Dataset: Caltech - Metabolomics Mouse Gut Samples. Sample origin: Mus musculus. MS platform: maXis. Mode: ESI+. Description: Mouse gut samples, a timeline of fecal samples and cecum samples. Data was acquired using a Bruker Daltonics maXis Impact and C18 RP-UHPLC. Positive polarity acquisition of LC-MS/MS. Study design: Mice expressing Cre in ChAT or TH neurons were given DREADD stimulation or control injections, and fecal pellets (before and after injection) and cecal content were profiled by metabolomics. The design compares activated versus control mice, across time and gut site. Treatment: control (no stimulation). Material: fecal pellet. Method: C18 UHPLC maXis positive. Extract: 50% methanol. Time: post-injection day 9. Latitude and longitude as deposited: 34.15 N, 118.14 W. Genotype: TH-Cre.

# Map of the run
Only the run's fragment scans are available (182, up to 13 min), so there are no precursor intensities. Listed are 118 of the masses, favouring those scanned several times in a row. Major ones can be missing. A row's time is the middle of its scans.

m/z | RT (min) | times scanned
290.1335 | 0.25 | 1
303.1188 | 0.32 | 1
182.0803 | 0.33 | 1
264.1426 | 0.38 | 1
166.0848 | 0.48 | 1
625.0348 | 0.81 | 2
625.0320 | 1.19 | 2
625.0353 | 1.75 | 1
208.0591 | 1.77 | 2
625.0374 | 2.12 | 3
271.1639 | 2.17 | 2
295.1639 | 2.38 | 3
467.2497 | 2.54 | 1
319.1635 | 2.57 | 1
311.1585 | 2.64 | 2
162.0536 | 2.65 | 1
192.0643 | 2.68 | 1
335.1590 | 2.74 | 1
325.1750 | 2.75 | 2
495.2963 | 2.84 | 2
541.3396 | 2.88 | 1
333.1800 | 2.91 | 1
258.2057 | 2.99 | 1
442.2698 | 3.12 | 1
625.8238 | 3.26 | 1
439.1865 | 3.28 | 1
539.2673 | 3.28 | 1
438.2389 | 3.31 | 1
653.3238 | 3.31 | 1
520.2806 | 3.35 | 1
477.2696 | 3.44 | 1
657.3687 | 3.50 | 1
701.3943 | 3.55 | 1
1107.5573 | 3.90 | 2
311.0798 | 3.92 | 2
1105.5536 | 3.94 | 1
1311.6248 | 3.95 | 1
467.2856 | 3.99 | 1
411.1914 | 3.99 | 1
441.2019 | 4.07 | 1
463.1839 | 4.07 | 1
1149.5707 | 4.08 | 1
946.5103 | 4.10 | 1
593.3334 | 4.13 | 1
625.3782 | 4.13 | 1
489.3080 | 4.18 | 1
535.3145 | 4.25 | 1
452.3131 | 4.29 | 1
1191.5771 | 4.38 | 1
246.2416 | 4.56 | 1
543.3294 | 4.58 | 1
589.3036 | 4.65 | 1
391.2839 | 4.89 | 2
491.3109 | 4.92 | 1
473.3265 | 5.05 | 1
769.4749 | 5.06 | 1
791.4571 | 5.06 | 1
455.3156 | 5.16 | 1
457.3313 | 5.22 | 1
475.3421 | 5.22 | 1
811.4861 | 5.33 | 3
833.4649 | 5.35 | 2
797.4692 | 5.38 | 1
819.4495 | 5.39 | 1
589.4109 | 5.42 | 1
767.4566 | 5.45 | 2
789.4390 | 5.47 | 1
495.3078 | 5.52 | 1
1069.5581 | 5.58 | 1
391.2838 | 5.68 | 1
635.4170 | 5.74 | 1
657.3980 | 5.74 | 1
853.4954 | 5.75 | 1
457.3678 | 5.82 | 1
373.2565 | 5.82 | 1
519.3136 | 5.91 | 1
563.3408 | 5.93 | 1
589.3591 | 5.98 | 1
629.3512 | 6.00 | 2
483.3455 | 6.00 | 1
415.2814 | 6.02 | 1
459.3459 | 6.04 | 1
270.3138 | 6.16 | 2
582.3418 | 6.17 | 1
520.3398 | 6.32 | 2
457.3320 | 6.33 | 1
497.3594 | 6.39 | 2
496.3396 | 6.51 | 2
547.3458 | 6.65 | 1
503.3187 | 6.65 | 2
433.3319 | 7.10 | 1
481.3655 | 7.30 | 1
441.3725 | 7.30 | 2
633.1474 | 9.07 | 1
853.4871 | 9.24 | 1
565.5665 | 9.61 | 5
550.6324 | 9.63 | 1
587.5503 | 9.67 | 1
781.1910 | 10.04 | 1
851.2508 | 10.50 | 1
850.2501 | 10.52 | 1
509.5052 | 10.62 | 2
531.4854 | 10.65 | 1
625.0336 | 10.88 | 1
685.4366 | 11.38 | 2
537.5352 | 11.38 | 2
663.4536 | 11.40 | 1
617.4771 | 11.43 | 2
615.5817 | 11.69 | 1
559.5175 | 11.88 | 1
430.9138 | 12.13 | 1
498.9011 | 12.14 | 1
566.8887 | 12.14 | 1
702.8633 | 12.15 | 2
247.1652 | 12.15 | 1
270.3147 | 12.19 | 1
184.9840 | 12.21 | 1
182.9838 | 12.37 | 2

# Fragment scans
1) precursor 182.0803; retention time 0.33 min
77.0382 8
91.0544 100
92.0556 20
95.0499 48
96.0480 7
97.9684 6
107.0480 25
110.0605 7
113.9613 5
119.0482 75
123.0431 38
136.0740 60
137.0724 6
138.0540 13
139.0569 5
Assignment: Neutral formula C9H11NO3 ([M+H]+); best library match Tyrosine, SMILES NC(Cc1ccc(O)cc1)C(=O)O. No standard was run, so an isomer is possible. (Organic acids and derivatives > Carboxylic acids and derivatives).
Peaks:
136.0740 = C8H10NO+ tyrosine immonium
123.0431 = C7H7O2+
119.0482 = C8H7O+
107.0480 = C7H7O+ hydroxybenzyl
91.0544 = C7H7+ benzyl/tropylium
77.0382 = C6H5+ phenyl

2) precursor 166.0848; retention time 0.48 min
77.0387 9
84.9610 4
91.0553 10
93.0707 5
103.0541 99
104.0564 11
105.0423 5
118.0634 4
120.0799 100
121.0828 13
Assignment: C9H11NO2, seen as [M+H]+; assigned to Phenylalanine, NC(Cc1ccccc1)C(=O)O. Confidence 0.92. Class: Carboxylic acids and derivatives.
Peaks:
120.0799 = C8H10N+ phenylalanine immonium
103.0541 = C8H7+
77.0387 = C6H5+ phenyl
Ranked candidates for C9H11NO2 [M+H]+:
92% Phenylalanine, NC(Cc1ccccc1)C(=O)O
8% something else

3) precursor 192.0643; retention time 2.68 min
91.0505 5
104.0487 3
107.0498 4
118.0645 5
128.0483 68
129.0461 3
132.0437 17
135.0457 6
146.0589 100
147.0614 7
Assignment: Neutral formula C10H9NO3 ([M+H]+); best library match (2-oxo-2,3-dihydro-1H-indol-3-yl)acetic acid, SMILES O=C(O)CC1C(O)=Nc2ccccc21. Alternative with the same formula: 2-oxo-1,2,3,4-tetrahydroquinoline-4-carboxylic acid (O=C1CC(C(=O)O)c2ccccc2N1). Belongs to Organoheterocyclic compounds / Indoles and derivatives.
Peaks:
146.0589 = C9H8NO+
132.0437 = C8H6NO+
128.0483 = C9H6N+
118.0645 = C8H8N+
104.0487 = C7H6N+

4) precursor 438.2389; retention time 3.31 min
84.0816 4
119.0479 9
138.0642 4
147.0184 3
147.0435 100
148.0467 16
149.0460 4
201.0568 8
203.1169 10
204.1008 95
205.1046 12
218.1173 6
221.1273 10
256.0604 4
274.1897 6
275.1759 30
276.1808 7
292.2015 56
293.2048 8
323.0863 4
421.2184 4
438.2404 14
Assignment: Tentative: Dicoumaroyl Spermidine (C25H31N3O4, [M+H]+), c1(O)ccc(C=CC(=O)NCCCCNCCCNC(=O)C=Cc2ccc(O)cc2)cc1, or a close isomer. Compound class: Benzenoids > Benzene and substituted derivatives.
Peaks:
438.2404 = precursor
275.1759 = C21H23+
274.1897 = C16H24N3O+
221.1273 = C12H17N2O2+
204.1008 = C12H14NO2+
203.1169 = C12H15N2O+
147.0435 = C9H7O2+
119.0479 = C8H7O+

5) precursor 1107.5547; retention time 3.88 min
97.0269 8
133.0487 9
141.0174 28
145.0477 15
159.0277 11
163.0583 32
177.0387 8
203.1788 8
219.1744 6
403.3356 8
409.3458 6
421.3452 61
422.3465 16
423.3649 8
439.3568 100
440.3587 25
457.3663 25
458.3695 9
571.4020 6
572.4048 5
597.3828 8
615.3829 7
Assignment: [M+H]+ of C53H86O24; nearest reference CC1(C)CC2C3=CCC4C5(C)CCC(OC6OC(C(=O)O)C(O)C(O)C6OC6OC(CO)C(O)C(O)C6O)C(C)(CO)C5CCC4(C)C3(C)CCC2(C)C(OC2OCC(O)C(OC3OC(CO)C(O)C(O)C3O)C2O)C1O, or a close isomer. Belongs to Lipids and lipid-like molecules / Prenol lipids.
Peaks:
457.3663 = C30H49O3+
439.3568 = C30H47O2+
421.3452 = C30H45O+
403.3356 = C30H43+
219.1744 = C15H23O+
203.1788 = C15H23+
163.0583 = C6H11O5+
159.0277 = C6H7O5+
145.0477 = C6H9O4+
141.0174 = C6H5O4+
97.0269 = C5H5O2+

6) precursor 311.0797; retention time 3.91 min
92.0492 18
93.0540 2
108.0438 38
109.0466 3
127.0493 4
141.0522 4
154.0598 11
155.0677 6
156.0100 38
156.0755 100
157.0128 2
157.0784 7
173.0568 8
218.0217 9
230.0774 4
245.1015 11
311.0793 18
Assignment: Likely Sulfadimethoxine, COc1cc(NS(=O)(=O)c2ccc(N)cc2)nc(OC)n1 (C12H14N4O4S, [M+H]+). Confidence 0.79. Class: Benzene and substituted derivatives.
Peaks:
311.0793 = precursor
245.1015 = C12H13N4O2+
218.0217 = C6H8N3O4S+
156.0755 = C6H10N3O2+
156.0100 = C6H6NO2S+
154.0598 = C6H8N3O2+
127.0493 = C5H7N2O2+
108.0438 = C6H6NO+
92.0492 = C6H6N+
Ranked candidates for C12H14N4O4S [M+H]+:
79% Sulfadimethoxine, COc1cc(NS(=O)(=O)c2ccc(N)cc2)nc(OC)n1
9% sulphamoprine, COc1cc(OC)nc(NS(=O)(=O)c2ccc(N)cc2)n1
5% Sulfadoxine, COc1ncnc(NS(=O)(=O)c2ccc(N)cc2)c1OC
7% something else

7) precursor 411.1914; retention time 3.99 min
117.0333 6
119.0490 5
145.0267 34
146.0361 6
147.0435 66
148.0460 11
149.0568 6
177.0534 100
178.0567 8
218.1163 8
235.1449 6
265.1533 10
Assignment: Likely COc1cc(C=CC(=O)NCCCCNC(=O)C=Cc2ccc(O)cc2)ccc1O (C23H26N2O5, [M+H]+). Confidence 0.72. Class: Cinnamic acids and derivatives.
Peaks:
265.1533 = C14H21N2O3+
218.1163 = C13H16NO2+
177.0534 = C10H9O3+ feruloyl acylium
147.0435 = C9H7O2+ coumaroyl acylium
145.0267 = C9H5O2+
119.0490 = C8H7O+
117.0333 = C8H5O+
Ranked candidates for C23H26N2O5 [M+H]+:
72% COc1cc(C=CC(=O)NCCCCNC(=O)C=Cc2ccc(O)cc2)ccc1O
4% Coumaroyl feruloylputrescine, COc1cc(C=CC(=O)N(CCCCN)C(=O)C=Cc2ccc(O)cc2)ccc1O
24% something else

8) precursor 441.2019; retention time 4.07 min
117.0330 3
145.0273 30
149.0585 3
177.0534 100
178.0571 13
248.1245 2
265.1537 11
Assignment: Tentative: Diferuloyl putrescine (C24H28N2O6, [M+H]+), COc1cc(C=CC(=O)NCCCCNC(=O)C=Cc2ccc(O)c(OC)c2)ccc1O, or a close isomer. (Benzenoids / Phenols).
Peaks:
265.1537 = C14H21N2O3+
177.0534 = C10H9O3+
149.0585 = C9H9O2+
145.0273 = C9H5O2+
117.0330 = C8H5O+

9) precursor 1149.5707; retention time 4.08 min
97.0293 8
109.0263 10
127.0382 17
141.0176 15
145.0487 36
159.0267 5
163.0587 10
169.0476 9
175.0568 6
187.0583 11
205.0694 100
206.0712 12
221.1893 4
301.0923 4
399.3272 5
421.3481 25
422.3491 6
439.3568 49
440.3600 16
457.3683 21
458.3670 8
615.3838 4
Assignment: Tentatively CC(=O)OC1C(OC2OC(C)C(O)C(O)C2O)C(C)(C)CC2C3=CCC4C5(C)CCC(OC6OC(C(=O)O)C(O)C(OC7OC(CO)C(O)C7O)C6OC6OC(CO)C(O)C(O)C6O)C(C)(C)C5CCC4(C)C3(C)CC(O)C21CO or a related isomer (C55H88O25, [M+H]+). Confidence 0.51.
Peaks:
439.3568 = C30H47O2+
421.3481 = C23H49O6+
221.1893 = C15H25O+
205.0694 = C8H13O6+
187.0583 = C8H11O5+
169.0476 = C8H9O4+
163.0587 = C6H11O5+
159.0267 = C6H7O5+
145.0487 = C6H9O4+
141.0176 = C6H5O4+
127.0382 = C6H7O3+

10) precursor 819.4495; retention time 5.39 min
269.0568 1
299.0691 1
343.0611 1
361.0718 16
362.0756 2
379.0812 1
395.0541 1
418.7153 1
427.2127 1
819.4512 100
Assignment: Tentatively Soyasaponin III, CC1(C)CC(O)C2(C)CCC3(C)C(=CCC4C5(C)CCC(OC6OC(C(=O)O)C(O)C(O)C6OC6OC(CO)C(O)C(O)C6O)C(C)(CO)C5CCC43C)C2C1 or a related isomer (C42H68O14, [M+Na]+). Confidence 0.58. Class: Prenol lipids.
Peaks:
819.4512 = precursor
427.2127 = C18H35O11+
343.0611 = C12H16NaO10+
299.0691 = C20H11O3+

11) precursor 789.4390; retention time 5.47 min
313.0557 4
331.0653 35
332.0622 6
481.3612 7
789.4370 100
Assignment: [M+Na]+ of C41H66O13; probably Soyasaponin IV, CC1(C)CC(O)C2(C)CCC3(C)C(=CCC4C5(C)CCC(OC6OC(C(=O)O)C(O)C(O)C6OC6OCC(O)C(O)C6O)C(C)(CO)C5CCC43C)C2C1 or a near isomer. Confidence 0.80.
Peaks:
789.4370 = precursor
481.3612 = C30H50NaO3+
331.0653 = C13H15O10+
Ranked candidates for C41H66O13 [M+Na]+:
23% Soyasaponin IV, CC1(C)CC(O)C2(C)CCC3(C)C(=CCC4C5(C)CCC(OC6OC(C(=O)O)C(O)C(O)C6OC6OCC(O)C(O)C6O)C(C)(CO)C5CCC43C)C2C1
77% something else

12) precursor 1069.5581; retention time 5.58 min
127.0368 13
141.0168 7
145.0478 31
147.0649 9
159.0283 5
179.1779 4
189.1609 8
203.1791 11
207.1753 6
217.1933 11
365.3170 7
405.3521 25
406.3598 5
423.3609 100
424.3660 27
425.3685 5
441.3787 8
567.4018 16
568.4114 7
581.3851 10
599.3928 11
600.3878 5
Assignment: [M+H]+ of C54H84O21; probably Soyasaponin bg, CC1=C(O)C(=O)CC(OC2CC(C)(C)CC3C4=CCC5C6(C)CCC(OC7OC(C(=O)O)C(O)C(O)C7OC7OC(CO)C(O)C(O)C7OC7OC(C)C(O)C(O)C7O)C(C)(CO)C6CCC5(C)C4(C)CCC23C)O1 or a near isomer. Confidence 0.70.
Peaks:
423.3609 = C30H47O+
405.3521 = C23H49O5+
365.3170 = C27H41+
217.1933 = C16H25+
203.1791 = C15H23+
179.1779 = C13H23+
159.0283 = C6H7O5+
147.0649 = C6H11O4+
145.0478 = C6H9O4+
141.0168 = C6H5O4+

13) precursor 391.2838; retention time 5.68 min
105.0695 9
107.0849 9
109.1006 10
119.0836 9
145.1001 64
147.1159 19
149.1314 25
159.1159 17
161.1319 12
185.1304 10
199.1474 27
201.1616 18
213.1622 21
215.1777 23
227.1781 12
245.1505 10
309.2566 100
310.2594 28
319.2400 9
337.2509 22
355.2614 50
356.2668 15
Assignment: Level 2: 12-Ketolithocholic acid | C24H38O4 | [M+H]+ | CC(CCC(=O)O)C1CCC2C3CCC4CC(O)CCC4(C)C3CC(=O)C12C Stereochemistry is not determined. (Steroids and steroid derivatives).
Peaks:
355.2614 = C24H35O2+
337.2509 = C24H33O+
319.2400 = C24H31+
309.2566 = C23H33+
245.1505 = C16H21O2+
227.1781 = C17H23+
215.1777 = C16H23+
213.1622 = C16H21+
201.1616 = C15H21+
199.1474 = C15H19+
185.1304 = C14H17+
161.1319 = C12H17+
159.1159 = C12H15+
149.1314 = C11H17+
147.1159 = C11H15+
145.1001 = C11H13+
109.1006 = C8H13+
107.0849 = C8H11+
105.0695 = C8H9+

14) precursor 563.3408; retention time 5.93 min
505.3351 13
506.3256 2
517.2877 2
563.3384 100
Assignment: Tentatively CCCCCCCCOCCOCCOCCOCCOCCOCCOCCOCCOCC(=O)O (C26H52O11, [M+Na]+). A better scan would help confirm this. Confidence 0.59.
Peaks:
563.3384 = precursor
505.3351 = C26H49O9+
Ranked candidates for C26H52O11 [M+Na]+:
59% CCCCCCCCOCCOCCOCCOCCOCCOCCOCCOCCOCC(=O)O
41% something else

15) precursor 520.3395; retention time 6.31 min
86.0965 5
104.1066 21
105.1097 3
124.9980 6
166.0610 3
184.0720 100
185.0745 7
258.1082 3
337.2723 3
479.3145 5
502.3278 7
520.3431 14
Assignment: Fragments are those of a lysophosphatidylcholine. Mass fits LPC 18:2, C26H50NO7P, as [M+H]+. The chain is known only by its carbons and double bonds.
Peaks:
502.3278 = C26H49NO6P+
184.0720 = C5H15NO4P+
124.9980 = C2H6O4P+
104.1066 = C5H14NO+
86.0965 = C5H12N+

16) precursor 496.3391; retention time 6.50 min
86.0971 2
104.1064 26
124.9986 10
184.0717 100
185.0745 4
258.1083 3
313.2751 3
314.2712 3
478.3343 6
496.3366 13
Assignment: LPC 16:0, C24H50NO7P, [M+H]+; lysophosphatidylcholine by its class-specific fragments. Branching and the place of the chain on the backbone are not determined.
Peaks:
496.3366 = precursor
184.0717 = C5H15NO4P+
124.9986 = C2H6O4P+
104.1064 = C5H14NO+

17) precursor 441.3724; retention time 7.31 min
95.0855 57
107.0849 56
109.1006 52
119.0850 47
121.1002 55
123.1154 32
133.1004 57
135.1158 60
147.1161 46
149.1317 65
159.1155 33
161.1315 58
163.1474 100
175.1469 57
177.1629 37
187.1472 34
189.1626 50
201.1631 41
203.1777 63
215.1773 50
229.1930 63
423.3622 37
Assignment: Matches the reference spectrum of Soyaspongenol C. Formula C30H48O2, ion [M+H]+, structure CC1(C)C=CC2(C)CCC3(C)C(=CCC4C5(C)CCC(O)C(C)(CO)C5CCC43C)C2C1. Compound class: Prenol lipids.
Peaks:
423.3622 = C30H47O+
229.1930 = C17H25+
215.1773 = C16H23+
203.1777 = C15H23+
201.1631 = C15H21+
189.1626 = C14H21+
187.1472 = C14H19+
177.1629 = C13H21+
175.1469 = C13H19+
163.1474 = C12H19+
161.1315 = C12H17+
159.1155 = C12H15+
149.1317 = C11H17+
147.1161 = C11H15+
135.1158 = C10H15+
133.1004 = C10H13+
123.1154 = C9H15+
121.1002 = C9H13+
119.0850 = C9H11+
109.1006 = C8H13+
107.0849 = C8H11+
95.0855 = C7H11+

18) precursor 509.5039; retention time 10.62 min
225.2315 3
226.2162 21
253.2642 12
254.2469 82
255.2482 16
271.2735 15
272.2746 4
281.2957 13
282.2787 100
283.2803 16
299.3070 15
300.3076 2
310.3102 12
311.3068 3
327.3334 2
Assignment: Tentatively N-[2-(tetradecanoylamino)ethyl]hexadecanamide, CCCCCCCCCCCCCCCC(=O)NCCNC(=O)CCCCCCCCCCCCC or a related isomer (C32H64N2O2, [M+H]+). Confidence 0.50. Class: Fatty Acyls.
Peaks:
310.3102 = C20H40NO+
282.2787 = C18H36NO+
271.2735 = C16H35N2O+
254.2469 = C16H32NO+
226.2162 = C14H28NO+

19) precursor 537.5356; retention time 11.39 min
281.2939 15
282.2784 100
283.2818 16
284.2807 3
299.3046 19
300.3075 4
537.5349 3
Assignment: Tentatively N-[2-(hexadecanoylamino)ethyl]hexadecanamide, CCCCCCCCCCCCCCCC(=O)NCCNC(=O)CCCCCCCCCCCCCCC or a related isomer (C34H68N2O2, [M+H]+). Confidence 0.68. Class: Fatty Acyls.
Peaks:
537.5349 = precursor
299.3046 = C18H39N2O+
282.2784 = C18H36NO+
281.2939 = C18H37N2+

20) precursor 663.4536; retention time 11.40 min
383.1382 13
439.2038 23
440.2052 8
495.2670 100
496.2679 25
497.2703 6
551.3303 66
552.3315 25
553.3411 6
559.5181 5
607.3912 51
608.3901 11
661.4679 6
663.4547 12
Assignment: Likely Tris(2,4-di-tert-butylphenyl)phosphate, CC(C)(C)c1ccc(OP(=O)(Oc2ccc(C(C)(C)C)cc2C(C)(C)C)Oc2ccc(C(C)(C)C)cc2C(C)(C)C)c(C(C)(C)C)c1 (C42H63O4P, [M+H]+).

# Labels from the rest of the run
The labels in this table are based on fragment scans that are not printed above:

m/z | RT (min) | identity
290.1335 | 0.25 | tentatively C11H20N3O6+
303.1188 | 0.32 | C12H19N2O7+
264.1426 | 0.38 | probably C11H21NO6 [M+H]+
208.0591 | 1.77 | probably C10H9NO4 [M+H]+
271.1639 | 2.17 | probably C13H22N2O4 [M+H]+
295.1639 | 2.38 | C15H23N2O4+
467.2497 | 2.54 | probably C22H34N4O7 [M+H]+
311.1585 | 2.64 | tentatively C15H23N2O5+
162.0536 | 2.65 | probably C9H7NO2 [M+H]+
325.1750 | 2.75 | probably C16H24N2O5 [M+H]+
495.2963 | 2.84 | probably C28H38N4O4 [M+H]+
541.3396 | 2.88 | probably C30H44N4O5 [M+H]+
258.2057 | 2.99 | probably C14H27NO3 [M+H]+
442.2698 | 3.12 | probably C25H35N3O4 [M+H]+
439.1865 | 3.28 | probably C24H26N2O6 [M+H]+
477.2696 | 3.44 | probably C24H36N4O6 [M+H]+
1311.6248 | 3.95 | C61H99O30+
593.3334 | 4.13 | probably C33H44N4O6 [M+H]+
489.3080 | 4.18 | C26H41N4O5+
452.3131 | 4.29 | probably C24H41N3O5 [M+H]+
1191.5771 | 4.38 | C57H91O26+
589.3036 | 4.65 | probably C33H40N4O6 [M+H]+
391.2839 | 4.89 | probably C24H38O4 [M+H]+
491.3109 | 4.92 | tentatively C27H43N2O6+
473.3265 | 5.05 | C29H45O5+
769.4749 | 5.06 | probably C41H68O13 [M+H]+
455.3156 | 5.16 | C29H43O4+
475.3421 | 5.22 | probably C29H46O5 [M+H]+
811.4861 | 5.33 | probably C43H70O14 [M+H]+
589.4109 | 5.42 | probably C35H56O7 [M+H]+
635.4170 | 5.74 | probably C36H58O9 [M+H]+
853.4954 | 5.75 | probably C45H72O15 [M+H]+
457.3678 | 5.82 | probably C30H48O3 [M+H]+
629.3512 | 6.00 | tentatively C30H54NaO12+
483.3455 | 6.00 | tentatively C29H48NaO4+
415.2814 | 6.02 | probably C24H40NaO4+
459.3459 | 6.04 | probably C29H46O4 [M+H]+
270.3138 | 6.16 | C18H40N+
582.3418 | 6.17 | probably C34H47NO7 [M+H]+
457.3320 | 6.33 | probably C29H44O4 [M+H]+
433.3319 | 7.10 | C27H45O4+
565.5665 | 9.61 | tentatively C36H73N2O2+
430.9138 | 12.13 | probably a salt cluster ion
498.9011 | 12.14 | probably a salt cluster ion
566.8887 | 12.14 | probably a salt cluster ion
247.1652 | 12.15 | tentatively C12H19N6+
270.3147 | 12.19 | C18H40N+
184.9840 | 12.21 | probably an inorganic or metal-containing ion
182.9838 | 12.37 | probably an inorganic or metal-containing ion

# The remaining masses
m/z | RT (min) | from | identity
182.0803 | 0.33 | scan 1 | putatively Tyrosine, C9H11NO3 [M+H]+
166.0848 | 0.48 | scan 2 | Phenylalanine, C9H11NO2 [M+H]+
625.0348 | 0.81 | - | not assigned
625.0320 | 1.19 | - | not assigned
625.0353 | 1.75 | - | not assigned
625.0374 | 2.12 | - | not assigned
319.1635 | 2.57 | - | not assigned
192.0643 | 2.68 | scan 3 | putatively (2-oxo-2,3-dihydro-1H-indol-3-yl)acetic acid or an isomer, C10H9NO3 [M+H]+
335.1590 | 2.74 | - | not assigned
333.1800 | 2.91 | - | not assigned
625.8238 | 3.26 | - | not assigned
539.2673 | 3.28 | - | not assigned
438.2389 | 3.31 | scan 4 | tentatively Dicoumaroyl Spermidine or an isomer, C25H31N3O4 [M+H]+
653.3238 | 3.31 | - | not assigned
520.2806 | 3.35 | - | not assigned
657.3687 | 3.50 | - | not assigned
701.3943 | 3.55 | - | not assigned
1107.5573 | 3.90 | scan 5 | tentatively CC1(C)CC2C3=CCC4C5(C)CCC(OC6OC(C(=O)O)C(O)C(O)C6OC6OC(CO)C(O)C(O)C6O)C(C)(CO)C5CCC4(C)C3(C)CCC2(C)C(OC2OCC(O)C(OC3OC(CO)C(O)C(O)C3O)C2O)C1O or an isomer, C53H86O24 [M+H]+
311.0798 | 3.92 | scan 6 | likely Sulfadimethoxine, C12H14N4O4S [M+H]+, often an added standard
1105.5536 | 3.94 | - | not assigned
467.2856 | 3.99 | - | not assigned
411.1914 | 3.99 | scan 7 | likely COc1cc(C=CC(=O)NCCCCNC(=O)C=Cc2ccc(O)cc2)ccc1O, C23H26N2O5 [M+H]+
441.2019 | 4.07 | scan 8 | tentatively Diferuloyl putrescine or an isomer, C24H28N2O6 [M+H]+
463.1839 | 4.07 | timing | probably [M+Na]+ of the molecule that gives 441.2019 (tentatively Diferuloyl putrescine or an isomer)
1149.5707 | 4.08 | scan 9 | tentatively CC(=O)OC1C(OC2OC(C)C(O)C(O)C2O)C(C)(C)CC2C3=CCC4C5(C)CCC(OC6OC(C(=O)O)C(O)C(OC7OC(CO)C(O)C7O)C6OC6OC(CO)C(O)C(O)C6O)C(C)(C)C5CCC4(C)C3(C)CC(O)C21CO or an isomer, C55H88O25 [M+H]+
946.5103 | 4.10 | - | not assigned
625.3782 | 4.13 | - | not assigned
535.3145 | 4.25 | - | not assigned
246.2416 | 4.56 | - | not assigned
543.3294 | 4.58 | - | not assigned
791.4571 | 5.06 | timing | probably [M+Na]+ of the molecule that gives 769.4749 (C41H68O13)
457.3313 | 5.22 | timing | probably [M+H-H2O]+ of the molecule that gives 475.3421 (C29H46O5)
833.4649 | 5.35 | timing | probably [M+Na]+ of the molecule that gives 811.4861 (C43H70O14)
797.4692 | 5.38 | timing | probably [M+H]+ of the molecule that gives 819.4495 (tentatively Soyasaponin III or an isomer)
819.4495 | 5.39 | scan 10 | tentatively Soyasaponin III or an isomer, C42H68O14 [M+Na]+
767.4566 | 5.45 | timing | probably [M+H]+ of the molecule that gives 789.4390 (likely Soyasaponin IV or an isomer)
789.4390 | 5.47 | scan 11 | likely Soyasaponin IV or an isomer, C41H66O13 [M+Na]+
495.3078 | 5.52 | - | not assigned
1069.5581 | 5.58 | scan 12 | likely Soyasaponin bg or an isomer, C54H84O21 [M+H]+
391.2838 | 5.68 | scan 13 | putatively 12-Ketolithocholic acid, C24H38O4 [M+H]+
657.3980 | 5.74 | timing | probably [M+Na]+ of the molecule that gives 635.4170 (C36H58O9)
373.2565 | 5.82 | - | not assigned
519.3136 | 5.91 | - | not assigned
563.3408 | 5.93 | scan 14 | tentatively CCCCCCCCOCCOCCOCCOCCOCCOCCOCCOCCOCC(=O)O, C26H52O11 [M+Na]+, usually a lab contaminant
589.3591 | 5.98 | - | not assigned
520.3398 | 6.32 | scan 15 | LPC 18:2, C26H50NO7P [M+H]+
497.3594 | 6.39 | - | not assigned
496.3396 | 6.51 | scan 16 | LPC 16:0, C24H50NO7P [M+H]+
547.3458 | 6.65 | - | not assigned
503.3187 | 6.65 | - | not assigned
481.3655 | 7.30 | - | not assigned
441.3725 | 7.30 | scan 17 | putatively Soyaspongenol C, C30H48O2 [M+H]+
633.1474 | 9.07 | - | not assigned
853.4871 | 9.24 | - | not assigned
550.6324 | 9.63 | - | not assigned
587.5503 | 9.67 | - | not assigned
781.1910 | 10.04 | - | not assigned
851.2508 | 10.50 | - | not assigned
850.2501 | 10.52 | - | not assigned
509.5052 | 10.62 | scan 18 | tentatively N-[2-(tetradecanoylamino)ethyl]hexadecanamide or an isomer, C32H64N2O2 [M+H]+, usually a lab contaminant
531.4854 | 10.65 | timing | probably [M+Na]+ of the molecule that gives 509.5052 (C32H64N2O2), usually a lab contaminant
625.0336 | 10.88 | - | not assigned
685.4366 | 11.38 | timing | probably [M+Na]+ of the molecule that gives 663.4536 (likely Tris(2,4-di-tert-butylphenyl)phosphate), usually a lab contaminant
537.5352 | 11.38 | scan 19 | tentatively N-[2-(hexadecanoylamino)ethyl]hexadecanamide or an isomer, C34H68N2O2 [M+H]+, usually a lab contaminant
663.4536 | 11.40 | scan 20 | likely Tris(2,4-di-tert-butylphenyl)phosphate, C42H63O4P [M+H]+, usually a lab contaminant
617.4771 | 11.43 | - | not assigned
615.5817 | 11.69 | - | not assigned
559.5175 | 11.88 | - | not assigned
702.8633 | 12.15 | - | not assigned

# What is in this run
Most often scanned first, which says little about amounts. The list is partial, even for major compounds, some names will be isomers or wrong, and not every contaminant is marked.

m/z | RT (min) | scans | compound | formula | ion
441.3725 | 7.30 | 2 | putatively Soyaspongenol C | C30H48O2 | [M+H]+
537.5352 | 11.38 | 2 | tentatively N-[2-(hexadecanoylamino)ethyl]hexadecanamide or an isomer, usually a lab contaminant | C34H68N2O2 | [M+H]+
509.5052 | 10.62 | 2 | tentatively N-[2-(tetradecanoylamino)ethyl]hexadecanamide or an isomer, usually a lab contaminant | C32H64N2O2 | [M+H]+
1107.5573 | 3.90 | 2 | tentatively CC1(C)CC2C3=CCC4C5(C)CCC(OC6OC(C(=O)O)C(O)C(O)C6OC6OC(CO)C(O)C(O)C6O)C(C)(CO)C5CCC4(C)C3(C)CCC2(C)C(OC2OCC(O)C(OC3OC(CO)C(O)C(O)C3O)C2O)C1O or an isomer | C53H86O24 | [M+H]+
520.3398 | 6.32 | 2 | LPC 18:2 | C26H50NO7P | [M+H]+
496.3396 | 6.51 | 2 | LPC 16:0 | C24H50NO7P | [M+H]+
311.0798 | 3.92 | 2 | likely Sulfadimethoxine, often an added standard | C12H14N4O4S | [M+H]+
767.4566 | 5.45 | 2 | likely Soyasaponin IV or an isomer | C41H66O13 | probably [M+H]+
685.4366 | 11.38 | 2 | likely Tris(2,4-di-tert-butylphenyl)phosphate, usually a lab contaminant | C42H63O4P | probably [M+Na]+
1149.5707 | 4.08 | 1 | tentatively CC(=O)OC1C(OC2OC(C)C(O)C(O)C2O)C(C)(C)CC2C3=CCC4C5(C)CCC(OC6OC(C(=O)O)C(O)C(OC7OC(CO)C(O)C7O)C6OC6OC(CO)C(O)C(O)C6O)C(C)(C)C5CCC4(C)C3(C)CC(O)C21CO or an isomer | C55H88O25 | [M+H]+
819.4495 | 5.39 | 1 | tentatively Soyasaponin III or an isomer | C42H68O14 | [M+Na]+
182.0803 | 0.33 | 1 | putatively Tyrosine | C9H11NO3 | [M+H]+
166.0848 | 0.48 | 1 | Phenylalanine | C9H11NO2 | [M+H]+
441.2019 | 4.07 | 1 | tentatively Diferuloyl putrescine or an isomer | C24H28N2O6 | [M+H]+
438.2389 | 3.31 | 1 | tentatively Dicoumaroyl Spermidine or an isomer | C25H31N3O4 | [M+H]+
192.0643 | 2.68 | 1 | putatively (2-oxo-2,3-dihydro-1H-indol-3-yl)acetic acid or an isomer | C10H9NO3 | [M+H]+
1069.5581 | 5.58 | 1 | likely Soyasaponin bg or an isomer | C54H84O21 | [M+H]+
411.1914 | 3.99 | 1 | likely COc1cc(C=CC(=O)NCCCCNC(=O)C=Cc2ccc(O)cc2)ccc1O | C23H26N2O5 | [M+H]+
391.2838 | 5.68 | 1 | putatively 12-Ketolithocholic acid | C24H38O4 | [M+H]+
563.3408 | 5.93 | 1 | tentatively CCCCCCCCOCCOCCOCCOCCOCCOCCOCCOCCOCC(=O)O, usually a lab contaminant | C26H52O11 | [M+Na]+